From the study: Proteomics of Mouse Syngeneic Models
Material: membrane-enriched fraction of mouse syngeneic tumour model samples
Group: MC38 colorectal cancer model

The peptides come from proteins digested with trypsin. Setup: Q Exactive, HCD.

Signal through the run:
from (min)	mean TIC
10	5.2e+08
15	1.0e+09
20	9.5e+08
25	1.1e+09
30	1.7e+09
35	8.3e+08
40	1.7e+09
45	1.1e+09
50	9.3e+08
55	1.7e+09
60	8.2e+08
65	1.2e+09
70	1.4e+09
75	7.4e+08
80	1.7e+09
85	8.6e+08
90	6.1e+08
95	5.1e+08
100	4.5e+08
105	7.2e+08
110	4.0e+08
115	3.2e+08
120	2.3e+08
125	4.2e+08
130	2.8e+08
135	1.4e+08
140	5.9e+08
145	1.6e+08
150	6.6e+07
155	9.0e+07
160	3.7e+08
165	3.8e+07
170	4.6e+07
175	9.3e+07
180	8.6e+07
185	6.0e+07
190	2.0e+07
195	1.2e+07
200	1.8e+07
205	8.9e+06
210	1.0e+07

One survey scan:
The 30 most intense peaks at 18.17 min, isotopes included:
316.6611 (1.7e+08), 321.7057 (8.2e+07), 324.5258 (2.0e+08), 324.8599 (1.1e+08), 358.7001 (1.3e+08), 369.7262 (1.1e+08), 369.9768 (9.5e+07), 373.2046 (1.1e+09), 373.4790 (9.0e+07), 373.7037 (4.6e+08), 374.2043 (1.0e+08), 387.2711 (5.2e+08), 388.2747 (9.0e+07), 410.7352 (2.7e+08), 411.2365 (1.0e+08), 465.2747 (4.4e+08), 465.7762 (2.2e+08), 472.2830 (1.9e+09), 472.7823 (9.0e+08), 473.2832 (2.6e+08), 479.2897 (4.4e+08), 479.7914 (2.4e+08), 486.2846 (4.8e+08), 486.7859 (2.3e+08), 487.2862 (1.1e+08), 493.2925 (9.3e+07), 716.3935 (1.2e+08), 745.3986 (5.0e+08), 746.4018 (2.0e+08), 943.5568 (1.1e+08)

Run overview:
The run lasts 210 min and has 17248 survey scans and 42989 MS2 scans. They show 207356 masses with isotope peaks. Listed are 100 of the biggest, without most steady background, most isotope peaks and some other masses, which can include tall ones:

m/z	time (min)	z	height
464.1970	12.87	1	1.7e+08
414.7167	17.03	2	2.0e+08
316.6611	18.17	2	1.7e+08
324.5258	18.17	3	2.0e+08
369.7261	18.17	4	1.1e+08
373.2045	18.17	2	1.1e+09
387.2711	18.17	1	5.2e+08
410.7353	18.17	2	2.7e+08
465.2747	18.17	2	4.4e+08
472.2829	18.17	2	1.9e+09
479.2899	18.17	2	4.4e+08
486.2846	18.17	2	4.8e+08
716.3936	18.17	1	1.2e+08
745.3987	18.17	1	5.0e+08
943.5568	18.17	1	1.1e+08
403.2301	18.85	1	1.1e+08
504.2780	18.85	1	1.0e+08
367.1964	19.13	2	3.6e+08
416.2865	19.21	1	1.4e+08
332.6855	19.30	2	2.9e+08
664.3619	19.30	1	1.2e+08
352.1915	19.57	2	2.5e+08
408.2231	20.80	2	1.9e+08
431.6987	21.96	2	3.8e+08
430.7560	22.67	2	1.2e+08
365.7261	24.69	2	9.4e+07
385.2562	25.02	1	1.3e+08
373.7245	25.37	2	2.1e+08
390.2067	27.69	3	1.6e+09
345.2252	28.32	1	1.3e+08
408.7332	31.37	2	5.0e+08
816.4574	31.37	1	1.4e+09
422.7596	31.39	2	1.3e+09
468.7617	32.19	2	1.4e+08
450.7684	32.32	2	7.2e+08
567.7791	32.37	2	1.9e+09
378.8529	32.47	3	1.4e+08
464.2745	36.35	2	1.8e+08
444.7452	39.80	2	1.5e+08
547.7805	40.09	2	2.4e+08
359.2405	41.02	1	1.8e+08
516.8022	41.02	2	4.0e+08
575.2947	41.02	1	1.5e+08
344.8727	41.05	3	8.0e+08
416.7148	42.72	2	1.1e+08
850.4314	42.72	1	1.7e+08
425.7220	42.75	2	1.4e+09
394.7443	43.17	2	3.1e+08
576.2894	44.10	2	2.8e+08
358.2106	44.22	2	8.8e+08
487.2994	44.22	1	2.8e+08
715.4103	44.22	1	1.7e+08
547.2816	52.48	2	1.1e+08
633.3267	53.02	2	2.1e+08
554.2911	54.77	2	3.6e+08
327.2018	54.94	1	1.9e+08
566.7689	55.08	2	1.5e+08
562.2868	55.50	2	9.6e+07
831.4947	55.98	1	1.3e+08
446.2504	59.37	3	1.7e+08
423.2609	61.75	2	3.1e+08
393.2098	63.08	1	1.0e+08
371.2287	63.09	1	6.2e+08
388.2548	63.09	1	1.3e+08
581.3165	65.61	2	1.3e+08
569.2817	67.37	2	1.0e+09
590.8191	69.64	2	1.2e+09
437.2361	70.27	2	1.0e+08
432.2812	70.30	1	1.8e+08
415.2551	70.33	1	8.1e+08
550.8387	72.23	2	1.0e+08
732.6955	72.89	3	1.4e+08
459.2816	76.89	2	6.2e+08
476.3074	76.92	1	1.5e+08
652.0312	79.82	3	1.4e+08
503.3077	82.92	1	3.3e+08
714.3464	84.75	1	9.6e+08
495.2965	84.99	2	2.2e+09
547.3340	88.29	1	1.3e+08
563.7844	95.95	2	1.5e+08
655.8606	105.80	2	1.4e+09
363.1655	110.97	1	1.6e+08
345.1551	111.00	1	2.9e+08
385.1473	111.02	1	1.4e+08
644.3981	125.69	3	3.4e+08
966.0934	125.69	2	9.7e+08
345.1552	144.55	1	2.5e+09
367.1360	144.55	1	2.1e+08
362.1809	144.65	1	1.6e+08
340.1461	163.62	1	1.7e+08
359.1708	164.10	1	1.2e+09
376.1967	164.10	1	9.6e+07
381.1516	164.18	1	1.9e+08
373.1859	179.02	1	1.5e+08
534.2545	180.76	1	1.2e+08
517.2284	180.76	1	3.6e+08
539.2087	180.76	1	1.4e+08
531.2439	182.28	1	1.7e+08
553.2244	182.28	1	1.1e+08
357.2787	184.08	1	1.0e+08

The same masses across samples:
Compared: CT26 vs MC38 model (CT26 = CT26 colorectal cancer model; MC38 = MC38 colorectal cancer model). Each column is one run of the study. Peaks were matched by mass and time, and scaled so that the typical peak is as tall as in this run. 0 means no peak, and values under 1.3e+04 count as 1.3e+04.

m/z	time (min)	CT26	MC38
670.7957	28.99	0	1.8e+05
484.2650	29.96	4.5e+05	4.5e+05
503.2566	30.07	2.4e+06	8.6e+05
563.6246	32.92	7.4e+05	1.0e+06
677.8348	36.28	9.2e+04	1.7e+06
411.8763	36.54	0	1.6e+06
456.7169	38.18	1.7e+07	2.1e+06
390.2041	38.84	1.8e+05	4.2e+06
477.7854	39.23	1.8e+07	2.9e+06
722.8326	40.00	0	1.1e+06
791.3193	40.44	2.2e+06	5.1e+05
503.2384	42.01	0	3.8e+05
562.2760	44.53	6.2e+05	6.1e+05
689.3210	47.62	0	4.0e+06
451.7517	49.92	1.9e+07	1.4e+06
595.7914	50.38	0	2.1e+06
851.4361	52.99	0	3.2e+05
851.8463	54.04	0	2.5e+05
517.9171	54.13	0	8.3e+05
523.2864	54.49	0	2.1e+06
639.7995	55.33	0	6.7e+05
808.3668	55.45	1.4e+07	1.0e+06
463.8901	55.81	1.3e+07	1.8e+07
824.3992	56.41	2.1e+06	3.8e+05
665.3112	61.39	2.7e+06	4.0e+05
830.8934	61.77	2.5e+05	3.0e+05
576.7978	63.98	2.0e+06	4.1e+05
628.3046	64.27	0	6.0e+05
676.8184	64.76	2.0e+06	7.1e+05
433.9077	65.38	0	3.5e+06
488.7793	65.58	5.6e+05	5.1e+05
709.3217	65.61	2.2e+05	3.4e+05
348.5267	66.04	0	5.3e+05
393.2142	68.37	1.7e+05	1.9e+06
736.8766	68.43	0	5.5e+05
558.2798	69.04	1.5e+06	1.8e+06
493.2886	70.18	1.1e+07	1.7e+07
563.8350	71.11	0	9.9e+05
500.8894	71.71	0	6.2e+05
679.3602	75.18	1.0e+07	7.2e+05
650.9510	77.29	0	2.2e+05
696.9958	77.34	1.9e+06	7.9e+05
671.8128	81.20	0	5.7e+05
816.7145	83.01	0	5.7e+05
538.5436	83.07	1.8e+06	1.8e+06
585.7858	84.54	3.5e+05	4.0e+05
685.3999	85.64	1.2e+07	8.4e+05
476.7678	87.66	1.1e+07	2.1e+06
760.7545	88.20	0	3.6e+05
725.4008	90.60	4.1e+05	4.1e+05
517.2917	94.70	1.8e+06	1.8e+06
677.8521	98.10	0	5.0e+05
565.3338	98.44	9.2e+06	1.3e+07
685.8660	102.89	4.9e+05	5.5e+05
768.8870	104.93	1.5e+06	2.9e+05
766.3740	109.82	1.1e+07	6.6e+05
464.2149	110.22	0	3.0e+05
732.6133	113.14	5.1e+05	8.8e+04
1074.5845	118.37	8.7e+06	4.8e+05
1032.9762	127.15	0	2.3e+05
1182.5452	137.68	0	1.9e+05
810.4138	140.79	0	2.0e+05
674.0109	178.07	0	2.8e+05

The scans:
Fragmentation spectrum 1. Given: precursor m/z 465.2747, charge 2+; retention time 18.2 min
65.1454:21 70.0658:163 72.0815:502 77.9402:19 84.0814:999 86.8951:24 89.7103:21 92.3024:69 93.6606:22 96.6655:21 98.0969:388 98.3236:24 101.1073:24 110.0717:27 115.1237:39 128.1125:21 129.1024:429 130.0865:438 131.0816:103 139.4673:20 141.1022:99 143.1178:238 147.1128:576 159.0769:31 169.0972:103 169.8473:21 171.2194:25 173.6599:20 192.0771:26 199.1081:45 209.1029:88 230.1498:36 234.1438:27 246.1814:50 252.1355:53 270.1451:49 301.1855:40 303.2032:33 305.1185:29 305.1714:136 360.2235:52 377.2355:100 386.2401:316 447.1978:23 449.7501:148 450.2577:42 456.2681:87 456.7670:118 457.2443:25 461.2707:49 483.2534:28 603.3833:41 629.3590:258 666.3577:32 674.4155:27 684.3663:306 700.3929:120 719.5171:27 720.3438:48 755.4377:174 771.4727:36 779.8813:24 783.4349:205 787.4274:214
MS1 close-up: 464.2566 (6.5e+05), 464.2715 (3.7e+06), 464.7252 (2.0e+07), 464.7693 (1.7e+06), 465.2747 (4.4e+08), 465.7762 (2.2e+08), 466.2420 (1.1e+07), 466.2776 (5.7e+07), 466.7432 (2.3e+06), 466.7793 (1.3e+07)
Ions assigned:
147.11 → y1 +K
246.18 → y2 +V
303.20 → y3 +G
360.22 → y4 +G
461.27 → y5 +T
629.36 → y7 +PA
700.39 → y8 +A
787.43 → y9 +S
230.15 → b2 +K[+14.0157]S
301.19 → b3 +A
684.37 → b8
783.43 → b9 +V
129.10 → y1-H2O
130.09 → y1-NH3
305.17 → b7-H2O 2+
666.36 → b8-H2O
115.12 → a1
755.44 → a9
456.27 → prec-H2O 2+
456.77 → prec-NH3 2+
131.08 → int(SA-CO)
141.10 → int(AP-CO)
159.08 → int(SA)
169.10 → int(AP)
252.14 → int(PAT-H2O)
270.15 → int(PAT)
483.25 → int(PATGGV)
70.07 → immonium P
72.08 → immonium V
84.08 → immonium K-NH3
101.11 → immonium K
Plausible peptides: {"K[+14.0157]SAPATGGVK": "90%"}
Protein: Histone H3.2 (H3c2, P84228) (or a close relative)

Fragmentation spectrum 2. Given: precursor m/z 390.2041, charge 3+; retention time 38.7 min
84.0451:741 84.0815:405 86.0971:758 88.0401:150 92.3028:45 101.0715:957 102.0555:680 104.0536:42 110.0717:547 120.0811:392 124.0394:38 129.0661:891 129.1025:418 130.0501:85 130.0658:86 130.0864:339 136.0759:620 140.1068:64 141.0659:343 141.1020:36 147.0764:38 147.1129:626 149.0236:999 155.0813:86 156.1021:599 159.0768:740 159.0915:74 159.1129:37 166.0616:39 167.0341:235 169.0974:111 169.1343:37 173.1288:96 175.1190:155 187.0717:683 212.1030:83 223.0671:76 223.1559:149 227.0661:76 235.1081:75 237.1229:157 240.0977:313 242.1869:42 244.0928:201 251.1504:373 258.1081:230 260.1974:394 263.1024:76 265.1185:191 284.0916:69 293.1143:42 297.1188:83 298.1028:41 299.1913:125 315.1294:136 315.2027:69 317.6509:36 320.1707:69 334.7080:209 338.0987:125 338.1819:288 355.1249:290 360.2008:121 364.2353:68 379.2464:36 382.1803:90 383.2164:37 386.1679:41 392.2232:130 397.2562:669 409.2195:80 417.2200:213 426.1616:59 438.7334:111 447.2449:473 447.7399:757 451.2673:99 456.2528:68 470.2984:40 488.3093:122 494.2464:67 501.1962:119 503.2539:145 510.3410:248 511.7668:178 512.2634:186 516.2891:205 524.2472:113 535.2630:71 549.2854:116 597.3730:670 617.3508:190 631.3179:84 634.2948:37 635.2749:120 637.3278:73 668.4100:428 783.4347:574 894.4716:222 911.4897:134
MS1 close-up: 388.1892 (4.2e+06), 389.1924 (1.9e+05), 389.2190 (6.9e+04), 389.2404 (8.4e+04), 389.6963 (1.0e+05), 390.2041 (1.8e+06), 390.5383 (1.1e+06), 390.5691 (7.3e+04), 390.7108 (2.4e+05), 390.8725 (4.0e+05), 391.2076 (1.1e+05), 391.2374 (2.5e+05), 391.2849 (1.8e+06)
Ions assigned:
147.11 → y1 +K
260.20 → y2 +L
397.26 → y3 +H
510.34 → y4 +I
597.37 → y5 +S
299.19 → y5 2+
668.41 → y6 +A
334.71 → y6 2+
783.43 → y7 +D
392.22 → y7 2+
911.49 → y8 +Q
456.25 → y8 2+
549.29 → y10 2+ +GE
129.07 → b2 +AG
258.11 → b3 +E
386.17 → b4 +Q
501.20 → b5 +D
129.10 → y1-H2O
130.09 → y1-NH3
242.19 → y2-H2O
379.25 → y3-H2O
383.22 → y7-H2O 2+
894.47 → y8-NH3
447.24 → y8-H2O 2+
447.74 → y8-NH3 2+
511.77 → y9-H2O 2+
512.26 → y9-NH3 2+
240.10 → b3-H2O
101.07 → a2
141.07 → int(AS-H2O)
159.08 → int(AS)
187.07 → int(GE)
223.16 → int(IH-CO)
244.09 → int(QD)
251.15 → int(IH)
297.12 → int(GEQ-H2O)
315.13 → int(GEQ)
320.17 → int(SIH-H2O)
338.18 → int(SIH)
364.24 → int(IHL)
409.22 → int(ASIH)
451.27 → int(SIHL)
84.05 → immonium E-H2O
84.08 → immonium K-NH3
86.10 → immonium L/I
88.04 → immonium D
102.06 → immonium E
110.07 → immonium H
Plausible peptides: {"AGEQDASIHLK": "99%"}
Protein: Neural cell adhesion molecule 1 (Ncam1, P13595)

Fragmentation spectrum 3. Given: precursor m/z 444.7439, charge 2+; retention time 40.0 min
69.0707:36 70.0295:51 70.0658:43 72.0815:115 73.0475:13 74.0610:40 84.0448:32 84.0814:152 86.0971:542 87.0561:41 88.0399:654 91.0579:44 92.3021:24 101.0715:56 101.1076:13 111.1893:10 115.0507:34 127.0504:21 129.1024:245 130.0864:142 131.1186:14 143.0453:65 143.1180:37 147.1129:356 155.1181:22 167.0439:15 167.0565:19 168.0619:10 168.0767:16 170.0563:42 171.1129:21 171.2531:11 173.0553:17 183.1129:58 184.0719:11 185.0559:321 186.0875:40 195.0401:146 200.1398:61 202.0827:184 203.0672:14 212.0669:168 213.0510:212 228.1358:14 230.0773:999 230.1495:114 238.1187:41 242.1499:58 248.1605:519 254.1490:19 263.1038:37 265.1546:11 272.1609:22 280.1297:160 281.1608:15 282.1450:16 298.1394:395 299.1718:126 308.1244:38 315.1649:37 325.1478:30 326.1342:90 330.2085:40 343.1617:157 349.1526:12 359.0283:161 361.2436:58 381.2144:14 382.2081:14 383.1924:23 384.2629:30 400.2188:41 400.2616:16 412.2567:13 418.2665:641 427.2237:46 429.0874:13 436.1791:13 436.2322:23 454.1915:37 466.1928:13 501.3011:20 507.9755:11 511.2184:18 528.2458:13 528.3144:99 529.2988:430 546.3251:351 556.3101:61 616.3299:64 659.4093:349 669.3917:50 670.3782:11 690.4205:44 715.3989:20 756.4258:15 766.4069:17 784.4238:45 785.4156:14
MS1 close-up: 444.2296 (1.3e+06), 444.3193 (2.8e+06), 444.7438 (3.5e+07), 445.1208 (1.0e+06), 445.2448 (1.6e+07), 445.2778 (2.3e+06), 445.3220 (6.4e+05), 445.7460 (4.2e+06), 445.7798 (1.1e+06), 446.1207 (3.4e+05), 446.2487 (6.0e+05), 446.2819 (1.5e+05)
Ions assigned:
147.11 → y1 +K
248.16 → y2 +T
361.24 → y3 +I
418.27 → y4 +G
546.33 → y5 +Q
659.41 → y6 +I
330.21 → y6 2+
230.08 → b2 +DN
343.16 → b3 +I
528.25 → b5 +QG
129.10 → y1-H2O
130.09 → y1-NH3
230.15 → y2-H2O
528.31 → y5-H2O
529.30 → y5-NH3
265.15 → y5-NH3 2+
756.43 → y7-NH3
212.07 → b2-H2O
213.05 → b2-NH3
325.15 → b3-H2O
326.13 → b3-NH3
454.19 → b4-NH3
511.22 → b5-NH3
88.04 → a1
202.08 → a2
315.16 → a3
436.23 → prec-NH3 2+
143.12 → int(GI-CO)
171.11 → int(GI)
186.09 → int(QG)
200.14 → int(NI-CO)
228.14 → int(NI)
242.15 → int(IQ)
254.15 → int(GIT-H2O)
272.16 → int(GIT)
299.17 → int(IQG)
400.22 → int(QGIT)
412.26 → int(IQGI)
74.06 → immonium T
84.04 → immonium Q-NH3
84.08 → immonium K-NH3
86.10 → immonium L/I
87.06 → immonium N
101.07 → immonium Q
101.11 → immonium K
Plausible peptides: {"DNIQGITK": "99%"}
Protein: Histone H4 (H4c1, P62806)

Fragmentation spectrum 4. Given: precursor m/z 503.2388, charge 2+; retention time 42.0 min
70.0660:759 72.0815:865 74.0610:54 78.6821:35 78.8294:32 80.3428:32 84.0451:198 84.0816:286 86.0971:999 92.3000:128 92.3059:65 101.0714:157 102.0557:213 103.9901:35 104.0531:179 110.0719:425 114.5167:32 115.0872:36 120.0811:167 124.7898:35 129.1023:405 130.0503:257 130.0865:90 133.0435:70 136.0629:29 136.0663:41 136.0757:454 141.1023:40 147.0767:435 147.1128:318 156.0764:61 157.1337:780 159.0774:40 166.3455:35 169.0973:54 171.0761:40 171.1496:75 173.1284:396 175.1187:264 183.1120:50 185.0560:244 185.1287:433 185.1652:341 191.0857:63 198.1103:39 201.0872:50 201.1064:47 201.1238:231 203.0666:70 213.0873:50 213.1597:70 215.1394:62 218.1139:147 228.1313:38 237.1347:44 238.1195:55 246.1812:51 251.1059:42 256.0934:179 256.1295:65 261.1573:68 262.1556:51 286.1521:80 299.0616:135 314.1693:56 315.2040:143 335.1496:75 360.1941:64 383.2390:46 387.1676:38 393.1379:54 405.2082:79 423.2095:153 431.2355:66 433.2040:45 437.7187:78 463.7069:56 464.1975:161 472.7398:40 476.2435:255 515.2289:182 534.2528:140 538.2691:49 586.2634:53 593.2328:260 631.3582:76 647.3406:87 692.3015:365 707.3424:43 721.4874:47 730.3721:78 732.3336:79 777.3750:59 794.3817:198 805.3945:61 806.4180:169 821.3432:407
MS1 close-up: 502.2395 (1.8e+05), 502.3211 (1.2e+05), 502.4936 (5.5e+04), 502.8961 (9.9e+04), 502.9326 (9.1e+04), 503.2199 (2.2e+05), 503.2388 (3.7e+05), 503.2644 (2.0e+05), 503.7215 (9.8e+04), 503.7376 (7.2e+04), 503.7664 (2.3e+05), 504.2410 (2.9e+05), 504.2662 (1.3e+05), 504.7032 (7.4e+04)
Ions assigned:
175.12 → y1 +R
335.15 → y2 +C[+57.0215]
464.20 → y3 +E
593.23 → y4 +E
692.30 → y5 +V
821.34 → y6 +E
185.13 → b2 +AL
314.17 → b3 +E
157.13 → a2
72.08 → immonium V
84.05 → immonium E-H2O
86.10 → immonium L/I
102.06 → immonium E
133.04 → immonium C(cam)
Plausible peptides: {"ALEVEEC[+57.0215]R": "99%"}
Protein: Basement membrane-specific heparan sulfate proteoglycan core protein (Hspg2, E9PZ16)

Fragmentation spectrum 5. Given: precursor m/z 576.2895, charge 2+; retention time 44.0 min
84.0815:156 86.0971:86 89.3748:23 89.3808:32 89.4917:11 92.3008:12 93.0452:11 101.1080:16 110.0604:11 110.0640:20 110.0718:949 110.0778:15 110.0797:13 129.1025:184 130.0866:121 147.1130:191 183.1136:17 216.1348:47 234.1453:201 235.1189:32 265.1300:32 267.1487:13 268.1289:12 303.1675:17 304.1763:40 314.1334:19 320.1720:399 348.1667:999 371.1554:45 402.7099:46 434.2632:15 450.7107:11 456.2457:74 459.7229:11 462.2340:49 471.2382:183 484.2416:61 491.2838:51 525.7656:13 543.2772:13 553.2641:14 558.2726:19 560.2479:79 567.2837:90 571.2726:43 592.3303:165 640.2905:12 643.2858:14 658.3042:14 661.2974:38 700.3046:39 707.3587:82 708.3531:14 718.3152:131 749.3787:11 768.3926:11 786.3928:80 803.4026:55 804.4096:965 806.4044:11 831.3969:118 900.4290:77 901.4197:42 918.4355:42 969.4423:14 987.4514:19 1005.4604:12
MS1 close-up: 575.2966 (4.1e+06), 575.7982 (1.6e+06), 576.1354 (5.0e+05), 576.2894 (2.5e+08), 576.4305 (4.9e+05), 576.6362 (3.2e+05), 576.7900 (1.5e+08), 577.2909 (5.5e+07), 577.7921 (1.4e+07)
Ions assigned:
147.11 → y1 +K
234.15 → y2 +S
434.26 → y4 +IS
491.28 → y5 +G
592.33 → y6 +T
707.36 → y7 +D
804.41 → y8 +P
402.71 → y8 2+
471.24 → y9 2+ +H
348.17 → b3 +[-17.0265]-QVH
560.25 → b5 +PD
661.30 → b6 +T
718.32 → b7 +G
831.40 → b8 +I
918.44 → b9 +S
459.72 → b9 2+
1005.46 → b10 +S
129.10 → y1-H2O
130.09 → y1-NH3
216.13 → y2-H2O
303.17 → y3-H2O
786.39 → y8-H2O
462.23 → y9-H2O 2+
643.29 → b6-H2O
700.30 → b7-H2O
900.43 → b9-H2O
450.71 → b9-H2O 2+
987.45 → b10-H2O
183.11 → a2
320.17 → a3
803.40 → a8
567.28 → prec-H2O 2+
235.12 → int(HP)
314.13 → int(PDT)
371.16 → int(PDTG)
484.24 → int(PDTGI)
571.27 → int(PDTGIS)
84.08 → immonium K-NH3
86.10 → immonium L/I
101.11 → immonium K
110.07 → immonium H
Plausible peptides: {"[-17.0265]-QVHPDTGISSK": "99%"}
Protein: Histone H2B type 1-C/E/G (H2bc4, Q6ZWY9) (or a close relative)

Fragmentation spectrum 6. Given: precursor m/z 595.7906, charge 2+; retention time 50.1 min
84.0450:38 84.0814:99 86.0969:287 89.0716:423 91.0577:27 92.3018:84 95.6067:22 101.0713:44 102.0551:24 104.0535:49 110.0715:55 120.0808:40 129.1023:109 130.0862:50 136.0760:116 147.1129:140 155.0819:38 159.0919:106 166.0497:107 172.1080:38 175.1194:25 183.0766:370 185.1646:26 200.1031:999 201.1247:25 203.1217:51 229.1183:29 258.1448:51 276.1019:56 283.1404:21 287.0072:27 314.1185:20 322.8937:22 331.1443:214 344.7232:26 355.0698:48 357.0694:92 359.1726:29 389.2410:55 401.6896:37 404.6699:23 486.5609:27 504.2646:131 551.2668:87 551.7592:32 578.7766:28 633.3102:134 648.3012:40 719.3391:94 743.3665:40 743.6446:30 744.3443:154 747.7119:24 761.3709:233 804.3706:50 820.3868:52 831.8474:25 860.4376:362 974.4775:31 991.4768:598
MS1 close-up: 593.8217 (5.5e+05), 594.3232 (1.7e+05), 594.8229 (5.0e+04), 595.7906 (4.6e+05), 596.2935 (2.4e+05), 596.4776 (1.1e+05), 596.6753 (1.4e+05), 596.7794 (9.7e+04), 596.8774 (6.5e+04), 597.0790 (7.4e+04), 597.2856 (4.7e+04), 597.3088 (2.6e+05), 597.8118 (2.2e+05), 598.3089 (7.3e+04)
Ions assigned:
147.11 → y1 +K
389.24 → y3 +LE
504.26 → y4 +D
633.31 → y5 +E
761.37 → y6 +Q
860.44 → y7 +V
991.48 → y8 +M
200.10 → b2 +AQ
331.14 → b3 +M
129.10 → y1-H2O
130.09 → y1-NH3
258.14 → y2-H2O
744.34 → y6-NH3
551.27 → y9-H2O 2+
551.76 → y9-NH3 2+
183.08 → b2-NH3
314.12 → b3-NH3
172.11 → a2
201.12 → int(DL-CO)
229.12 → int(DL)
359.17 → int(QMV)
84.05 → immonium E-H2O
84.08 → immonium K-NH3
86.10 → immonium L/I
101.07 → immonium Q
102.06 → immonium E
104.05 → immonium M
Plausible peptides: {"AQMVQEDLEK": "99%"}
Protein: Moesin (Msn, P26041)

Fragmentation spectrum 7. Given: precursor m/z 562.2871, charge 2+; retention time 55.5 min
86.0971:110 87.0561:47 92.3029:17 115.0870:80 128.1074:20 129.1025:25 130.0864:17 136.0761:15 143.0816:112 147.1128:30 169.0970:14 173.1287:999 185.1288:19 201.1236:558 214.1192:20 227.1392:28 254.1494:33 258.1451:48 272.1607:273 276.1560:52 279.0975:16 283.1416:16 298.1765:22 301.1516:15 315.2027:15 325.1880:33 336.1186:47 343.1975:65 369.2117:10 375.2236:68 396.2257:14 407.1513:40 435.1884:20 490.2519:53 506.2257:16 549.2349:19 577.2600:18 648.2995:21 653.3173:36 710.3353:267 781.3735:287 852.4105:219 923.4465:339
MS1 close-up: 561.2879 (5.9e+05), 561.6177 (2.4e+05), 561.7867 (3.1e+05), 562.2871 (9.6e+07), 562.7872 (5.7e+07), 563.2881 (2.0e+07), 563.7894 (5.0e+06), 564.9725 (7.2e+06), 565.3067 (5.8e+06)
Ions assigned:
147.11 → y1 +K
276.16 → y2 +E
375.22 → y3 +V
490.25 → y4 +D
653.32 → y5 +Y
710.34 → y6 +G
781.37 → y7 +A
852.41 → y8 +A
923.45 → y9 +A
201.12 → b2 +SL
272.16 → b3 +A
343.20 → b4 +A
129.10 → y1-H2O
130.09 → y1-NH3
258.15 → y2-H2O
254.15 → b3-H2O
325.19 → b4-H2O
396.23 → b5-H2O
173.13 → a2
315.20 → a4
115.09 → int(AA-CO)
143.08 → int(AA)
185.13 → int(LA)
214.12 → int(AAA)
279.10 → int(YD)
336.12 → int(GYD)
435.19 → int(GYDV)
86.10 → immonium L/I
136.08 → immonium Y
Plausible peptides: {"SLAAAGYDVEK": "99%"}
Protein: Histone H1.1 (H1-1, P43275)

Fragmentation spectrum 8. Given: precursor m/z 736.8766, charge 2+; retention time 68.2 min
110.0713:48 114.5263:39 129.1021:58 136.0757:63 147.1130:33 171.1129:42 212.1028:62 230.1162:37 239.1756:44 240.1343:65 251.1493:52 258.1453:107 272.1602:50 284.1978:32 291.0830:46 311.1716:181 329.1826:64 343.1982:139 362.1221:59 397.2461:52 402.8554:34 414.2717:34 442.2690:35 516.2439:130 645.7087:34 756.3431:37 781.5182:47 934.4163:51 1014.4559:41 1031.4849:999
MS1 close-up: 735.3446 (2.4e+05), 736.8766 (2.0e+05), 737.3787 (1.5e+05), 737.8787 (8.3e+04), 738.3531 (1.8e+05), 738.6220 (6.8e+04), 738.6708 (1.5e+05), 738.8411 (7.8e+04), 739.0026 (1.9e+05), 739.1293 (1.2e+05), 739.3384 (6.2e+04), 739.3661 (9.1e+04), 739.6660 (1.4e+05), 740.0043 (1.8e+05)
Ions assigned:
147.11 → y1 +K
1031.48 → y9
516.24 → y9 2+
171.11 → b2 +VA
258.15 → b3 +S
329.18 → b4 +A
442.27 → b5 +L
129.10 → y1-H2O
1014.46 → y9-NH3
240.13 → b3-H2O
311.17 → b4-H2O
414.27 → a5
212.10 → int(ASA-H2O)
230.12 → int(ASA)
272.16 → int(SAL)
343.20 → int(ASAL)
Plausible peptides: {"VASALPGMENVQEK": "90%"}
Protein: Ras-related protein Rab-6B (Rab6b, P61294)

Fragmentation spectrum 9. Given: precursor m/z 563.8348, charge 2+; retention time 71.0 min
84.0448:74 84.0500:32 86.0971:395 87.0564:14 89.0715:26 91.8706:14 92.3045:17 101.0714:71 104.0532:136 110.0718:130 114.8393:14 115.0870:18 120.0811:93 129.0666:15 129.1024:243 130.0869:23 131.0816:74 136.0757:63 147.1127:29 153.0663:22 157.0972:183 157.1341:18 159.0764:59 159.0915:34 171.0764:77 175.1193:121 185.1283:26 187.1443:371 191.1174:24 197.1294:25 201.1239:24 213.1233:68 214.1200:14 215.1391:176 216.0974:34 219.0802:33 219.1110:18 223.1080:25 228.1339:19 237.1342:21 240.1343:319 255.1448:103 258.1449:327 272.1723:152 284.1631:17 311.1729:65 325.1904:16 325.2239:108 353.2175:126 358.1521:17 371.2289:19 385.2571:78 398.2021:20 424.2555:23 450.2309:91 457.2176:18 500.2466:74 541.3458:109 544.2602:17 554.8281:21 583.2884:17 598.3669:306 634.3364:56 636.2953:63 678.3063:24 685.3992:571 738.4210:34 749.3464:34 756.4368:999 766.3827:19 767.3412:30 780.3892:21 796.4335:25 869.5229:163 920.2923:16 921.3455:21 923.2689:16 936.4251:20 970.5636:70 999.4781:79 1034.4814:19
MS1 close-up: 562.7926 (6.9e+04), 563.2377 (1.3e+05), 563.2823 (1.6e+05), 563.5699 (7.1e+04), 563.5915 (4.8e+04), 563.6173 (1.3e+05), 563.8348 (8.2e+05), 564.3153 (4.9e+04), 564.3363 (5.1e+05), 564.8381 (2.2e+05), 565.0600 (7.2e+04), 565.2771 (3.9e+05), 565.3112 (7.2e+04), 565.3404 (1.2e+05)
Ions assigned:
175.12 → y1 +R
272.17 → y2 +P
385.26 → y3 +L
541.35 → y5 +GV
598.37 → y6 +G
685.40 → y7 +S
756.44 → y8 +A
869.52 → y9 +I
970.56 → y10 +T
157.10 → b2 +GV
258.14 → b3 +T
371.23 → b4 +I
255.14 → y2-NH3
738.42 → y8-H2O
240.13 → b3-H2O
353.22 → b4-H2O
424.26 → b5-H2O
129.10 → a2
554.83 → prec-H2O 2+
131.08 → int(AS-CO)
157.13 → int(IA-CO)
159.08 → int(AS)
185.13 → int(IA)
187.14 → int(TI-CO)
197.13 → int(TI-H2O)
201.12 → int(VT)
214.12 → int(GGV)
215.14 → int(TI)
216.10 → int(ASG)
86.10 → immonium L/I
Plausible peptides: {"GVTIASGGVLPR": "99%"}
Protein: Core histone macro-H2A.2 (Macroh2a2, Q8CCK0)

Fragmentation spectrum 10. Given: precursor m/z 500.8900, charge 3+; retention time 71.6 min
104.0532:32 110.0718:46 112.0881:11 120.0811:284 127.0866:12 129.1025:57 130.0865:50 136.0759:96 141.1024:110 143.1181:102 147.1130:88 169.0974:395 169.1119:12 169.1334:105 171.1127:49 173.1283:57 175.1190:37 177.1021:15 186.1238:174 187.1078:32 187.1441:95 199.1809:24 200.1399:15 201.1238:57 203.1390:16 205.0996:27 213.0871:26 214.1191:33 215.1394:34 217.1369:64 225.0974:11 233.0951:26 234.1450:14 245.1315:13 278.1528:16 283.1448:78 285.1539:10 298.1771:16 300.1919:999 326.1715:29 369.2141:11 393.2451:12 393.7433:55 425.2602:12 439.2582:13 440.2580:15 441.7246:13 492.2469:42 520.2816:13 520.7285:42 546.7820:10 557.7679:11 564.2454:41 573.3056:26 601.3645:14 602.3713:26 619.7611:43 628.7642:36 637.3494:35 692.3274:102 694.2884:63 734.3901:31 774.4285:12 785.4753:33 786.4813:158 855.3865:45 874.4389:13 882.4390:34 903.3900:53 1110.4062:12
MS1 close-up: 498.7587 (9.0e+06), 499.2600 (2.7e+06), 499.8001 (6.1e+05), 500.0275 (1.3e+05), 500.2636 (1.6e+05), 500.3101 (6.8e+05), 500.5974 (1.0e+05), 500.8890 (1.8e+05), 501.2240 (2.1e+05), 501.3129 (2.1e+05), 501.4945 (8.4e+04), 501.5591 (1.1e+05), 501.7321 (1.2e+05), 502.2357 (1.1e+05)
Ions assigned:
147.11 → y1 +K
278.15 → y2 +M
903.39 → y7
520.73 → y8 2+ +H
564.25 → y9 2+ +S
628.76 → y10 2+ +E
694.29 → y11 2+ +M
245.13 → b2 +LM
129.10 → y1-H2O
130.09 → y1-NH3
619.76 → y10-H2O 2+
217.14 → a2
104.05 → immonium M
110.07 → immonium H
120.08 → immonium F
136.08 → immonium Y
Plausible peptides: {"LMESHGFEEYMK": "99%"}
Protein: Fatty acid-binding protein 5 (Fabp5, Q05816)

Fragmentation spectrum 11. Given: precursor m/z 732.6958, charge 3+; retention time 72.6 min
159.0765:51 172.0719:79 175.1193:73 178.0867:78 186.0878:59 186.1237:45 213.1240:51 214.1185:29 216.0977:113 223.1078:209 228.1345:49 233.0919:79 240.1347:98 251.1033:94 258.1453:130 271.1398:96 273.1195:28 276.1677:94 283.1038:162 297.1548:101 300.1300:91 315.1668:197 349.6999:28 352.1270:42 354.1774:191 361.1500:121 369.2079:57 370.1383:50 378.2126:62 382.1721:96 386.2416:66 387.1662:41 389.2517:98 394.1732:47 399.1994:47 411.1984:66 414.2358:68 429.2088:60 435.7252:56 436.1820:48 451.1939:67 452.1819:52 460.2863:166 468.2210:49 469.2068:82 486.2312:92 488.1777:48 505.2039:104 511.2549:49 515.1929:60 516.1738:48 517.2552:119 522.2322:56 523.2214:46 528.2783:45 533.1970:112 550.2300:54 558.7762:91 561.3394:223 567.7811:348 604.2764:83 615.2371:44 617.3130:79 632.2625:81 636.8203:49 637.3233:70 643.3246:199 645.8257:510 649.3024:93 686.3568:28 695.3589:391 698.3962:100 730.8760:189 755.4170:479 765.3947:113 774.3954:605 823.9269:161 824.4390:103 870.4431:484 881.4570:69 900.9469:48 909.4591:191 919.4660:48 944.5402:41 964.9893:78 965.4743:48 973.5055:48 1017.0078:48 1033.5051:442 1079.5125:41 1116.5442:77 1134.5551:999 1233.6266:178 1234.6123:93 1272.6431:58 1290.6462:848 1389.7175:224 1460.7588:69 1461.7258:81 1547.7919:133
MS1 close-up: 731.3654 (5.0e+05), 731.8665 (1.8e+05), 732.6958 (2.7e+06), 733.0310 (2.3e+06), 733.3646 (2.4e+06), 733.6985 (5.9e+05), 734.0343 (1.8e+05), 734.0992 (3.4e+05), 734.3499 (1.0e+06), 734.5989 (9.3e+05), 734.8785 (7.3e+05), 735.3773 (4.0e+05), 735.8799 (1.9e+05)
Ions assigned:
175.12 → y1 +R
550.23 → y4 +C[+57.0215]SQ
271.14 → b3 +QAA
1233.63 → b12
617.31 → b12 2+
1389.72 → b13 +R
695.36 → b13 2+
1460.76 → b14 +A
730.88 → b14 2+
823.93 → b15 2+ +W
686.36 → b13-H2O 2+
Plausible peptides: {"QAALRSTGHSHSRAWC[+57.0215]SQR": "70%"}
Protein: Uncharacterized protein (Ciita, Q3TR57), if the peptide is right

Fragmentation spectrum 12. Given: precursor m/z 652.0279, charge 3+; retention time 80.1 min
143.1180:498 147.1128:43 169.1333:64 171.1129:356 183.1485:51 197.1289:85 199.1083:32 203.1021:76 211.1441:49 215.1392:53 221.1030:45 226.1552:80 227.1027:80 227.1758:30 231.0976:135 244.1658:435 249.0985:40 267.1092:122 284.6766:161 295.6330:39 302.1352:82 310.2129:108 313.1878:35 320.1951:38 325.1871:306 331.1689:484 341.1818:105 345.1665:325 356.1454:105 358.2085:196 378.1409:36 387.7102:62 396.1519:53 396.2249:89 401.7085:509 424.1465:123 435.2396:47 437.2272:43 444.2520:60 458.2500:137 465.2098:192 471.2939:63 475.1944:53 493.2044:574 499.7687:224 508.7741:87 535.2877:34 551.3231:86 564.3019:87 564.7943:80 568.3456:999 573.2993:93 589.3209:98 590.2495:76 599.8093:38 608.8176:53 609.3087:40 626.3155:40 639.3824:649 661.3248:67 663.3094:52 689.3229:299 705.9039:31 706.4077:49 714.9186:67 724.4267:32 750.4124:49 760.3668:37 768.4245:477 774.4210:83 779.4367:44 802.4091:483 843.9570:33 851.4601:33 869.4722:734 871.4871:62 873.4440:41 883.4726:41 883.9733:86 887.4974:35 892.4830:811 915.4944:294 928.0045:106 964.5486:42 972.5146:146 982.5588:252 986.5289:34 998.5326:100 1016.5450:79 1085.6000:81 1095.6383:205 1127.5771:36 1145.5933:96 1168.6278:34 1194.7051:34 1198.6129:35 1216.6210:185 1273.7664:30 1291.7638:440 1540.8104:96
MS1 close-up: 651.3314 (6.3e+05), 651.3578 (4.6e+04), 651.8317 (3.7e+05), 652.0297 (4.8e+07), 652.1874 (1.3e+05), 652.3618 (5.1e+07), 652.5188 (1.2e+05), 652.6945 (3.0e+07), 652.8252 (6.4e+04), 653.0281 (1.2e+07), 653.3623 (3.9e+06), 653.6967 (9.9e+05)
Ions assigned:
147.11 → y1 +K
244.17 → y2 +P
358.21 → y3 +N
471.29 → y4 +L
568.35 → y5 +P
284.68 → y5 2+
639.38 → y6 +A
320.20 → y6 2+
768.42 → y7 +E
869.47 → y8 +T
435.24 → y8 2+
982.56 → y9 +L
1095.64 → y10 +L
1194.71 → y11 +V
1291.76 → y12 +P
714.92 → y13 2+ +H
779.44 → y14 2+ +E
843.96 → y15 2+ +E
892.48 → y16 2+ +P
928.00 → y17 2+ +A
171.11 → b2 +VA
663.31 → b6
760.37 → b7 +P
972.51 → b9 +VL
1085.60 → b10 +L
226.16 → y2-H2O
341.18 → y3-NH3
551.32 → y5-NH3
750.41 → y7-H2O
851.46 → y8-H2O
964.55 → y9-H2O
705.90 → y13-H2O 2+
706.41 → y13-NH3 2+
883.47 → y16-H2O 2+
883.97 → y16-NH3 2+
1168.63 → b11-H2O
143.12 → a2
169.13 → int(PV-CO)
183.15 → int(PL-CO)
197.13 → int(PV)
199.11 → int(PE-CO)
203.10 → int(TE-CO)
211.14 → int(PL)
215.14 → int(LT)
227.10 → int(PE)
227.18 → int(LL)
231.10 → int(TE)
249.10 → int(EH-H2O)
267.11 → int(EH)
302.14 → int(TEA)
310.21 → int(PVL)
325.19 → int(PLN)
356.15 → int(PEE)
378.14 → int(EEH-H2O)
396.15 → int(EEH)
396.22 → int(APLN)
493.20 → int(PEEH)
689.32 → int(PEEHPV)
Plausible peptides: {"VAPEEHPVLLTEAPLNPK": "99%"}
Protein: Actin, cytoplasmic 2 (Actg1, P63260) (or a close relative)

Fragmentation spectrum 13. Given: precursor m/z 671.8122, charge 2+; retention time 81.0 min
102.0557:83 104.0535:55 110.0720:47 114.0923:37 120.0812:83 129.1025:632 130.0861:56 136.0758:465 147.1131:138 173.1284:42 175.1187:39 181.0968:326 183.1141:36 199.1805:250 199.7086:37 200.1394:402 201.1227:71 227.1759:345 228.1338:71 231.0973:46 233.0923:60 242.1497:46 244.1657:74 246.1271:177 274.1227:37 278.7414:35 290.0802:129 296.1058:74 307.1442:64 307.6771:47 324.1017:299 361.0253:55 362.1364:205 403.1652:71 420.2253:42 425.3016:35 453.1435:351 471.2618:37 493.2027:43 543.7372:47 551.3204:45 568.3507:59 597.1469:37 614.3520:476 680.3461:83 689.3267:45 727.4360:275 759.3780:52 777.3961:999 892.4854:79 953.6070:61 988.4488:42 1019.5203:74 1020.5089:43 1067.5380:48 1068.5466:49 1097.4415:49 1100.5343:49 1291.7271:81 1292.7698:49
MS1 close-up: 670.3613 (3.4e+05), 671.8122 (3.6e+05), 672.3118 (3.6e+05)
Ions assigned:
147.11 → y1 +K
307.14 → y2 +C[+57.0215]
420.23 → y3 +L
680.35 → y5 +PY
777.40 → y6 +P
1019.52 → y8 +EL
324.10 → b2 +YC[+57.0215]
453.14 → b3 +E
129.10 → y1-H2O
130.09 → y1-NH3
296.11 → a2
403.17 → int(C[+57.0215]EL)
471.26 → int(LPPY)
102.06 → immonium E
136.08 → immonium Y
Plausible peptides: {"YC[+57.0215]ELPPYLC[+57.0215]K": "99%"}
Protein: Lysophospholipase D GDPD1 (Gdpd1, Q9CRY7)

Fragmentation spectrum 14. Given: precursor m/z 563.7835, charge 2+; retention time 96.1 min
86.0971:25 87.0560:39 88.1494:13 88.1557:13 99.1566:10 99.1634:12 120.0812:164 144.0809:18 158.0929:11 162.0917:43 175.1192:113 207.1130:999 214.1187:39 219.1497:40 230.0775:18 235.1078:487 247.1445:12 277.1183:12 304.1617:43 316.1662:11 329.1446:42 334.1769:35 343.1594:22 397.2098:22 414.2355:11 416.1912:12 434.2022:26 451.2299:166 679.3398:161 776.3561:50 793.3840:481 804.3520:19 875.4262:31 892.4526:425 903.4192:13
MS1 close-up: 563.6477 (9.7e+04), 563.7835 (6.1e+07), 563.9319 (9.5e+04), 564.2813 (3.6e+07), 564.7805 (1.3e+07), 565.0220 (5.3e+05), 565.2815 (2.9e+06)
Ions assigned:
175.12 → y1 +R
793.38 → y6
892.45 → y7 +V
235.11 → b2 +FS
334.18 → b3 +V
158.09 → y1-NH3
776.36 → y6-NH3
875.43 → y7-NH3
316.17 → b3-H2O
207.11 → a2
120.08 → immonium F
Plausible peptides: {"FSVKM[+15.9949]VEDR": "85%"}
Protein: Cilia and flagella associated protein 100 (Cfap100, A0A0N4SUU7)

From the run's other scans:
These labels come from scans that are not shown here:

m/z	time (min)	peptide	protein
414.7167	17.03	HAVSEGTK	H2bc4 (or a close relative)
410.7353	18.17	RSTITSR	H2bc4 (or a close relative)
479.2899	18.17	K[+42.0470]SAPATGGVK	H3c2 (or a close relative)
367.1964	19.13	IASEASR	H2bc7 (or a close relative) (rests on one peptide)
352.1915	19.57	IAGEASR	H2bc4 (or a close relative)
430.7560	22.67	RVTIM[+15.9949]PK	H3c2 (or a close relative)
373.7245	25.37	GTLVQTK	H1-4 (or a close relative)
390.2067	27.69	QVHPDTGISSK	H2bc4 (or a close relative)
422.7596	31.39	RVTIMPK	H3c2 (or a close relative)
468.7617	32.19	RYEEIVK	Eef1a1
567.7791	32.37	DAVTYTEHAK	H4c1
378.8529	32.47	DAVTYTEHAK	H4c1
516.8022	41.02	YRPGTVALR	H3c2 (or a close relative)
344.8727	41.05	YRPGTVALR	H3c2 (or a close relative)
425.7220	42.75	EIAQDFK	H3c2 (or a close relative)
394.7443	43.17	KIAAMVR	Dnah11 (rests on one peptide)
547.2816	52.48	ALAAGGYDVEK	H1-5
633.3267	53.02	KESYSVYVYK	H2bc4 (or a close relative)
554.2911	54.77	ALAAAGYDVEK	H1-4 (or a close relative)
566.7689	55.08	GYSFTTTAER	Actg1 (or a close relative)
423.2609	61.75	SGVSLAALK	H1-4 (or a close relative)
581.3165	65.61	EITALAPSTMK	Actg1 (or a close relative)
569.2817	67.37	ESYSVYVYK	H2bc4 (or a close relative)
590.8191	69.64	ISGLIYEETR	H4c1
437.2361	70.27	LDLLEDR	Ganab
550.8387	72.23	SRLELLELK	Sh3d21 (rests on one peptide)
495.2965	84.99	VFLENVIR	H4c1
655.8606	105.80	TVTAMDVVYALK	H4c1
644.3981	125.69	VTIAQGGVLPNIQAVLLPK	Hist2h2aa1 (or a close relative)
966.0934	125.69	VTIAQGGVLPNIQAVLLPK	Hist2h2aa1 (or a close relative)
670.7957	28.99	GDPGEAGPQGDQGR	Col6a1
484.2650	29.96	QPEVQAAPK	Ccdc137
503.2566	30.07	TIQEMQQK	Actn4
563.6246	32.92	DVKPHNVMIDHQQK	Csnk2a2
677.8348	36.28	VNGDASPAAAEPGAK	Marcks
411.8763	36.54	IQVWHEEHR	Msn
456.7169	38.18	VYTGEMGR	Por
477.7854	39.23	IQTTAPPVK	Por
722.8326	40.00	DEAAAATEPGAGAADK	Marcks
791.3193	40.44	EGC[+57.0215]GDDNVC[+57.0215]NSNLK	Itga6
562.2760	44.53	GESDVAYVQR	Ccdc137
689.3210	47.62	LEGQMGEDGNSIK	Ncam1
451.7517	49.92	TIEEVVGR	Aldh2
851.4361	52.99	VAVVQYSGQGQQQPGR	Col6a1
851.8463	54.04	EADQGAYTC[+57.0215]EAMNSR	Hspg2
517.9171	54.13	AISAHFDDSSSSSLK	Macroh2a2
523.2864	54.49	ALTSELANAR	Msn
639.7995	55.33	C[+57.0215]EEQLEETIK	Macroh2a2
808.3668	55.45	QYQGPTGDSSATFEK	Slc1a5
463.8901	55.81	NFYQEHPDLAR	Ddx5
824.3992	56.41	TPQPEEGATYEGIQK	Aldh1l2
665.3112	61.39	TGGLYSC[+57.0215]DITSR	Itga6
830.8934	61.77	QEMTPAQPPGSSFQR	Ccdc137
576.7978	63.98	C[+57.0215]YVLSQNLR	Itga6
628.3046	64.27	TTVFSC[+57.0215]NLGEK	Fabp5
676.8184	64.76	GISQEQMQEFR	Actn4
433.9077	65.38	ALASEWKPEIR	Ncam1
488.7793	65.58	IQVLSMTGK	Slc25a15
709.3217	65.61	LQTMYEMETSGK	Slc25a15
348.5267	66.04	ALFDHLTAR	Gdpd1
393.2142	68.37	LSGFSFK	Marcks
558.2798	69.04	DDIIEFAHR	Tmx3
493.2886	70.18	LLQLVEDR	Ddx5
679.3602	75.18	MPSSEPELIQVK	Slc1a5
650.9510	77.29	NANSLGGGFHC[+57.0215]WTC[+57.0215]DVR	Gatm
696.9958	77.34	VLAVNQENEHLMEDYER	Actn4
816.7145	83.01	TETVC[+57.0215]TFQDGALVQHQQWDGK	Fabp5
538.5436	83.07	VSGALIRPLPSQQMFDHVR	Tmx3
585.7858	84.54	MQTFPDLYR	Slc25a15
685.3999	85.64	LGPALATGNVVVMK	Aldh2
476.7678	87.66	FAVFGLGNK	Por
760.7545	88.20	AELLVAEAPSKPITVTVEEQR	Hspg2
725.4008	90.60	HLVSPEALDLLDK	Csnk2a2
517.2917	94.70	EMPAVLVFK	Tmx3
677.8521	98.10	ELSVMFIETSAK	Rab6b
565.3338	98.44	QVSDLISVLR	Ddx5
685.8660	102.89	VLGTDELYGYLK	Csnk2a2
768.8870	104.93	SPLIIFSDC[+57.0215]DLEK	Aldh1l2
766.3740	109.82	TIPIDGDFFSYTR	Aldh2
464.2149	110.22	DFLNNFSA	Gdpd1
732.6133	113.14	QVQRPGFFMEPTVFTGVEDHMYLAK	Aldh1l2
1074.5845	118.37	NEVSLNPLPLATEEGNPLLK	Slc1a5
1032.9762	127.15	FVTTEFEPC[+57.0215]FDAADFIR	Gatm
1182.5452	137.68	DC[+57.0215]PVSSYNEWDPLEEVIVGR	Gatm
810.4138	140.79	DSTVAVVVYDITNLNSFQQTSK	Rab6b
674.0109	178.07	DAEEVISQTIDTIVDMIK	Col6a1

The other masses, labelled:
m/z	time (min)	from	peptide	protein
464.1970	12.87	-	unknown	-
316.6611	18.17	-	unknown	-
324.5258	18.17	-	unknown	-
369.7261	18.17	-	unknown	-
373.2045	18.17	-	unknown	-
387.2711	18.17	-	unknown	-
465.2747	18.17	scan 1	K[+14.0157]SAPATGGVK	H3c2 (or a close relative)
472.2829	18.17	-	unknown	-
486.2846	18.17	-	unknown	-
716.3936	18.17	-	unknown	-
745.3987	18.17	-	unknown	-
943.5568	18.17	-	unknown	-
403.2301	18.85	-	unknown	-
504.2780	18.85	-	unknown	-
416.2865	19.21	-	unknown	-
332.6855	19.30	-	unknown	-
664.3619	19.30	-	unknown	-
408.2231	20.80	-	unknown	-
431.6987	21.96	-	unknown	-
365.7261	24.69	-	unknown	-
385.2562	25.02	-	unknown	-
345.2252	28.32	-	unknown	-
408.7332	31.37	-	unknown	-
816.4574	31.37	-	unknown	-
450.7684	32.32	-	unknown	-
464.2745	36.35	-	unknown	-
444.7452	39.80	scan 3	DNIQGITK	H4c1
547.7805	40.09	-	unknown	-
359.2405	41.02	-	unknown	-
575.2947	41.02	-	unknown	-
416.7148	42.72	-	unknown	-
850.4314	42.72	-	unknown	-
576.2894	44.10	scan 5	[-17.0265]-QVHPDTGISSK	H2bc4 (or a close relative)
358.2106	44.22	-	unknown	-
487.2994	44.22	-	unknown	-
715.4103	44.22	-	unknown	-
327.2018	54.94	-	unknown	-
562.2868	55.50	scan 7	SLAAAGYDVEK	H1-1
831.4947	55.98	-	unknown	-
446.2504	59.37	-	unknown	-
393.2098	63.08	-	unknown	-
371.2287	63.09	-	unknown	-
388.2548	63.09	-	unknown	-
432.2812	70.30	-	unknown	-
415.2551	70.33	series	likely an ethoxylated polymer, one of a series with steps of C2H4O	-
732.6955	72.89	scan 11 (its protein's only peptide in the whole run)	QAALRSTGHSHSRAWC[+57.0215]SQR (uncertain)	Ciita, if the peptide is right (rests on one peptide)
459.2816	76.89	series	likely an ethoxylated polymer, one of a series with steps of C2H4O	-
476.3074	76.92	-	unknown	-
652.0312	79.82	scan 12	VAPEEHPVLLTEAPLNPK	Actg1 (or a close relative)
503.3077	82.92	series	likely an ethoxylated polymer, one of a series with steps of C2H4O	-
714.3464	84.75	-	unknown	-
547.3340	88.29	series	likely an ethoxylated polymer, one of a series with steps of C2H4O	-
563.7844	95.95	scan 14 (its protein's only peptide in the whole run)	FSVKM[+15.9949]VEDR	Cfap100 (rests on one peptide)
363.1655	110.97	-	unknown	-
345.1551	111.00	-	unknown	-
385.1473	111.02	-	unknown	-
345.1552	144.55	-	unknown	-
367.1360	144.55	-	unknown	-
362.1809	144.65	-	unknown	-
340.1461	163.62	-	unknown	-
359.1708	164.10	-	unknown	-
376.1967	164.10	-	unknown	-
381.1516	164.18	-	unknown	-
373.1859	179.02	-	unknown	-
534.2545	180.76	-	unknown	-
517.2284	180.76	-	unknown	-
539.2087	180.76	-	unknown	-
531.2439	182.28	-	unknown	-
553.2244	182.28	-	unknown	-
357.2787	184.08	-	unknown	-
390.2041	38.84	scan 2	AGEQDASIHLK	Ncam1
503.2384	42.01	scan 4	ALEVEEC[+57.0215]R	Hspg2
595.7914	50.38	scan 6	AQMVQEDLEK	Msn
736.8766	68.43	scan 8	VASALPGMENVQEK	Rab6b
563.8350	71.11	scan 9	GVTIASGGVLPR	Macroh2a2
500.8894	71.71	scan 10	LMESHGFEEYMK	Fabp5
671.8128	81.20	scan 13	YC[+57.0215]ELPPYLC[+57.0215]K	Gdpd1

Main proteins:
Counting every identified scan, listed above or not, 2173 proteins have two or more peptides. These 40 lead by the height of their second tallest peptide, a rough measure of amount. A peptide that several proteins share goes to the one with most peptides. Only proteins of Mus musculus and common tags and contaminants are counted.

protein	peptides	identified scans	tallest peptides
Histone H4 (H4c1, P62806)	18	78	2.2e+09 1.9e+09 1.6e+09
Histone H3.2 (H3c2, P84228)	21	83	1.9e+09 1.6e+09 1.4e+09
Histone H2B type 1-C/E/G (H2bc4, Q6ZWY9) (or a close relative)	16	58	2.0e+09 1.6e+09 1.2e+09
Histone H2A type 2-A (Hist2h2aa1, Q6GSS7) (or a close relative)	15	46	2.0e+09 1.6e+09 9.7e+08
Histone H1.4 (H1-4, P43274)	12	26	3.6e+08 3.1e+08 2.1e+08
Actin, cytoplasmic 2 (Actg1, P63260)	33	125	2.1e+08 1.5e+08 1.4e+08
Histone H1.3 (H1-3, P43277)	4	8	1.4e+08 1.3e+08 5.2e+07
Elongation factor 1-alpha 1 (Eef1a1, P10126)	28	69	1.4e+08 9.4e+07 6.6e+07
Histone H1.5 (H1-5, P43276)	9	20	1.1e+08 6.5e+07 2.2e+07
ADP/ATP translocase 2 (Slc25a5, P51881)	26	49	6.2e+07 5.9e+07 5.6e+07
Histone H2A.Z (H2az1, P0C0S6) (or a close relative)	9	20	7.5e+07 5.5e+07 1.1e+07
Histone H1.1 (H1-1, P43275)	7	15	9.6e+07 5.4e+07 3.7e+07
Heat shock cognate 71 kDa protein (Hspa8, P63017)	47	97	6.4e+07 5.0e+07 4.6e+07
Nucleophosmin (Npm1, Q61937)	13	33	5.0e+07 4.9e+07 4.8e+07
Large ribosomal subunit protein uL4 (Rpl4, Q9D8E6)	28	54	5.0e+07 4.7e+07 4.1e+07
Vimentin (Vim, P20152)	46	86	4.7e+07 4.4e+07 4.2e+07
Large ribosomal subunit protein uL30 (Rpl7, P14148)	20	27	5.4e+07 4.3e+07 4.2e+07
Small ribosomal subunit protein eS6 (Rps6, P62754)	12	19	4.5e+07 4.3e+07 3.1e+07
Large ribosomal subunit protein eL6 (Rpl6, P47911)	16	35	4.2e+07 4.2e+07 4.1e+07
Nucleolin (Ncl, P09405)	32	56	4.6e+07 4.1e+07 3.9e+07
Large ribosomal subunit protein eL15 (Rpl15, Q9CZM2)	18	29	5.1e+07 4.1e+07 3.9e+07
Large ribosomal subunit protein uL2 (Rpl8, P62918)	15	21	5.3e+07 4.0e+07 3.6e+07
Large ribosomal subunit protein eL13 (Rpl13, P47963)	10	18	4.2e+07 4.0e+07 3.9e+07
Heterogeneous nuclear ribonucleoprotein U (Hnrnpu, Q8VEK3)	43	73	4.1e+07 3.9e+07 3.7e+07
Small ribosomal subunit protein uS5 (Rps2, P25444)	19	39	4.3e+07 3.9e+07 3.6e+07
Calnexin (Canx, P35564)	38	67	4.9e+07 3.8e+07 3.7e+07
Tubulin alpha-1B chain (Tuba1b, P05213) (or a close relative)	25	62	4.6e+07 3.7e+07 3.6e+07
Solute carrier family 25 member 3 (Slc25a3, Q8VEM8)	17	34	6.2e+07 3.7e+07 3.1e+07
Small ribosomal subunit protein uS4 (Rps9, Q6ZWN5)	15	24	5.1e+07 3.7e+07 3.5e+07
Histone H1.2 (H1-2, P15864)	4	6	4.1e+07 3.7e+07 2.7e+07
Protein S100-A6 (S100a6, P14069)	4	4	5.4e+07 3.7e+07 3.9e+06
Small ribosomal subunit protein eS8 (Rps8, P62242)	12	25	3.7e+07 3.6e+07 2.9e+07
Tubulin beta-4B chain (Tubb4b, P68372)	30	69	4.5e+07 3.4e+07 2.4e+07
Heat shock protein HSP 90-beta (Hsp90ab1, P11499)	43	89	3.4e+07 3.3e+07 3.1e+07
Non-selective voltage-gated ion channel VDAC1 (Vdac1, Q60932)	19	50	3.5e+07 3.3e+07 2.9e+07
Large ribosomal subunit protein eL18 (Rpl18, P35980)	9	16	3.8e+07 3.3e+07 3.2e+07
Large ribosomal subunit protein uL18 (Rpl5, P47962)	17	32	3.3e+07 3.2e+07 2.3e+07
Large ribosomal subunit protein eL31 (Rpl31, P62900)	9	11	4.0e+07 3.2e+07 2.3e+07
Large ribosomal subunit protein uL3 (Rpl3, P27659)	22	44	3.4e+07 3.1e+07 2.5e+07
Galectin-1 (Lgals1, P16045)	12	24	3.5e+07 3.1e+07 1.5e+07

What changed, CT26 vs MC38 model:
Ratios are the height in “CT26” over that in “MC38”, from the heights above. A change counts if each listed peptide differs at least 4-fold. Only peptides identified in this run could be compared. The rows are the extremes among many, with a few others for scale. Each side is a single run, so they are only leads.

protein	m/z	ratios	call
Aldehyde dehydrogenase, mitochondrial (Aldh2, P47738)	451.7517, 685.3999, 766.3740	14, 14, 17	higher in CT26
Neutral amino acid transporter B(0) (Slc1a5, P51912)	808.3668, 679.3602, 1074.5845	14, 14, 18	higher in CT26
NADPH--cytochrome P450 reductase (Por, P37040)	477.7854, 456.7169, 476.7678	6.2, 8.1, 5.2	higher in CT26
Mitochondrial 10-formyltetrahydrofolate dehydrogenase (Aldh1l2, Q8K009)	824.3992, 768.8870, 732.6133	5.5, 5.2, 5.8	higher in CT26
Integrin alpha-6 (Itga6, Q61739)	791.3193, 576.7978, 665.3112	4.3, 4.9, 6.8	higher in CT26
Alpha-actinin-4 (Actn4, P57780)	503.2566, 696.9958, 676.8184	2.8, 2.4, 2.8	no clear change
Protein disulfide-isomerase TMX3 (Tmx3, Q8BXZ1)	558.2798, 538.5436, 517.2917	0.83, 1, 1	no clear change
Coiled-coil domain-containing protein 137 (Ccdc137, Q8R0K4)	562.2760, 484.2650, 830.8934	1, 1, 0.83	no clear change
Casein kinase II subunit alpha' (Csnk2a2, O54833)	563.6246, 685.8660, 725.4008	0.74, 0.89, 1	no clear change
Mitochondrial ornithine transporter 1 (Slc25a15, Q9WVD5)	488.7793, 585.7858, 709.3217	1.1, 0.88, 0.65	no clear change
Probable ATP-dependent RNA helicase DDX5 (Ddx5, Q61656)	463.8901, 493.2886, 565.3338	0.72, 0.65, 0.71	no clear change
Glycine amidinotransferase, mitochondrial (Gatm, Q9D964)	1032.9762, 650.9510, 1182.5452	under 0.057, under 0.059, under 0.068	lower in CT26, where it was not detected
Myristoylated alanine-rich C-kinase substrate (Marcks, P26645)	393.2142, 677.8348, 722.8326	0.089, 0.054, under 0.012	lower in CT26
Collagen alpha-1(VI) chain (Col6a1, Q04857)	851.4361, 674.0109, 670.7957	under 0.041, under 0.046, under 0.072	lower in CT26, where it was not detected
Basement membrane-specific heparan sulfate proteoglycan core protein (Hspg2, E9PZ16)	503.2384, 760.7545, 851.8463	under 0.034, under 0.036, under 0.052	lower in CT26, where it was not detected
Ras-related protein Rab-6B (Rab6b, P61294)	736.8766, 677.8521, 810.4138	under 0.024, under 0.026, under 0.065	lower in CT26, where it was not detected
Lysophospholipase D GDPD1 (Gdpd1, Q9CRY7)	671.8128, 348.5267, 464.2149	under 0.023, under 0.025, under 0.043	lower in CT26, where it was not detected
Fatty acid-binding protein 5 (Fabp5, Q05816)	500.8894, 628.3046, 816.7145	under 0.021, under 0.022, under 0.023	lower in CT26, where it was not detected
Core histone macro-H2A.2 (Macroh2a2, Q8CCK0)	563.8350, 517.9171, 639.7995	under 0.013, under 0.016, under 0.019	lower in CT26, where it was not detected
Moesin (Msn, P26041)	595.7914, 523.2864, 411.8763	under 0.0062, under 0.0062, under 0.0081	lower in CT26, where it was not detected
Neural cell adhesion molecule 1 (Ncam1, P13595)	390.2041, 689.3210, 433.9077	0.043, under 0.0032, under 0.0037	lower in CT26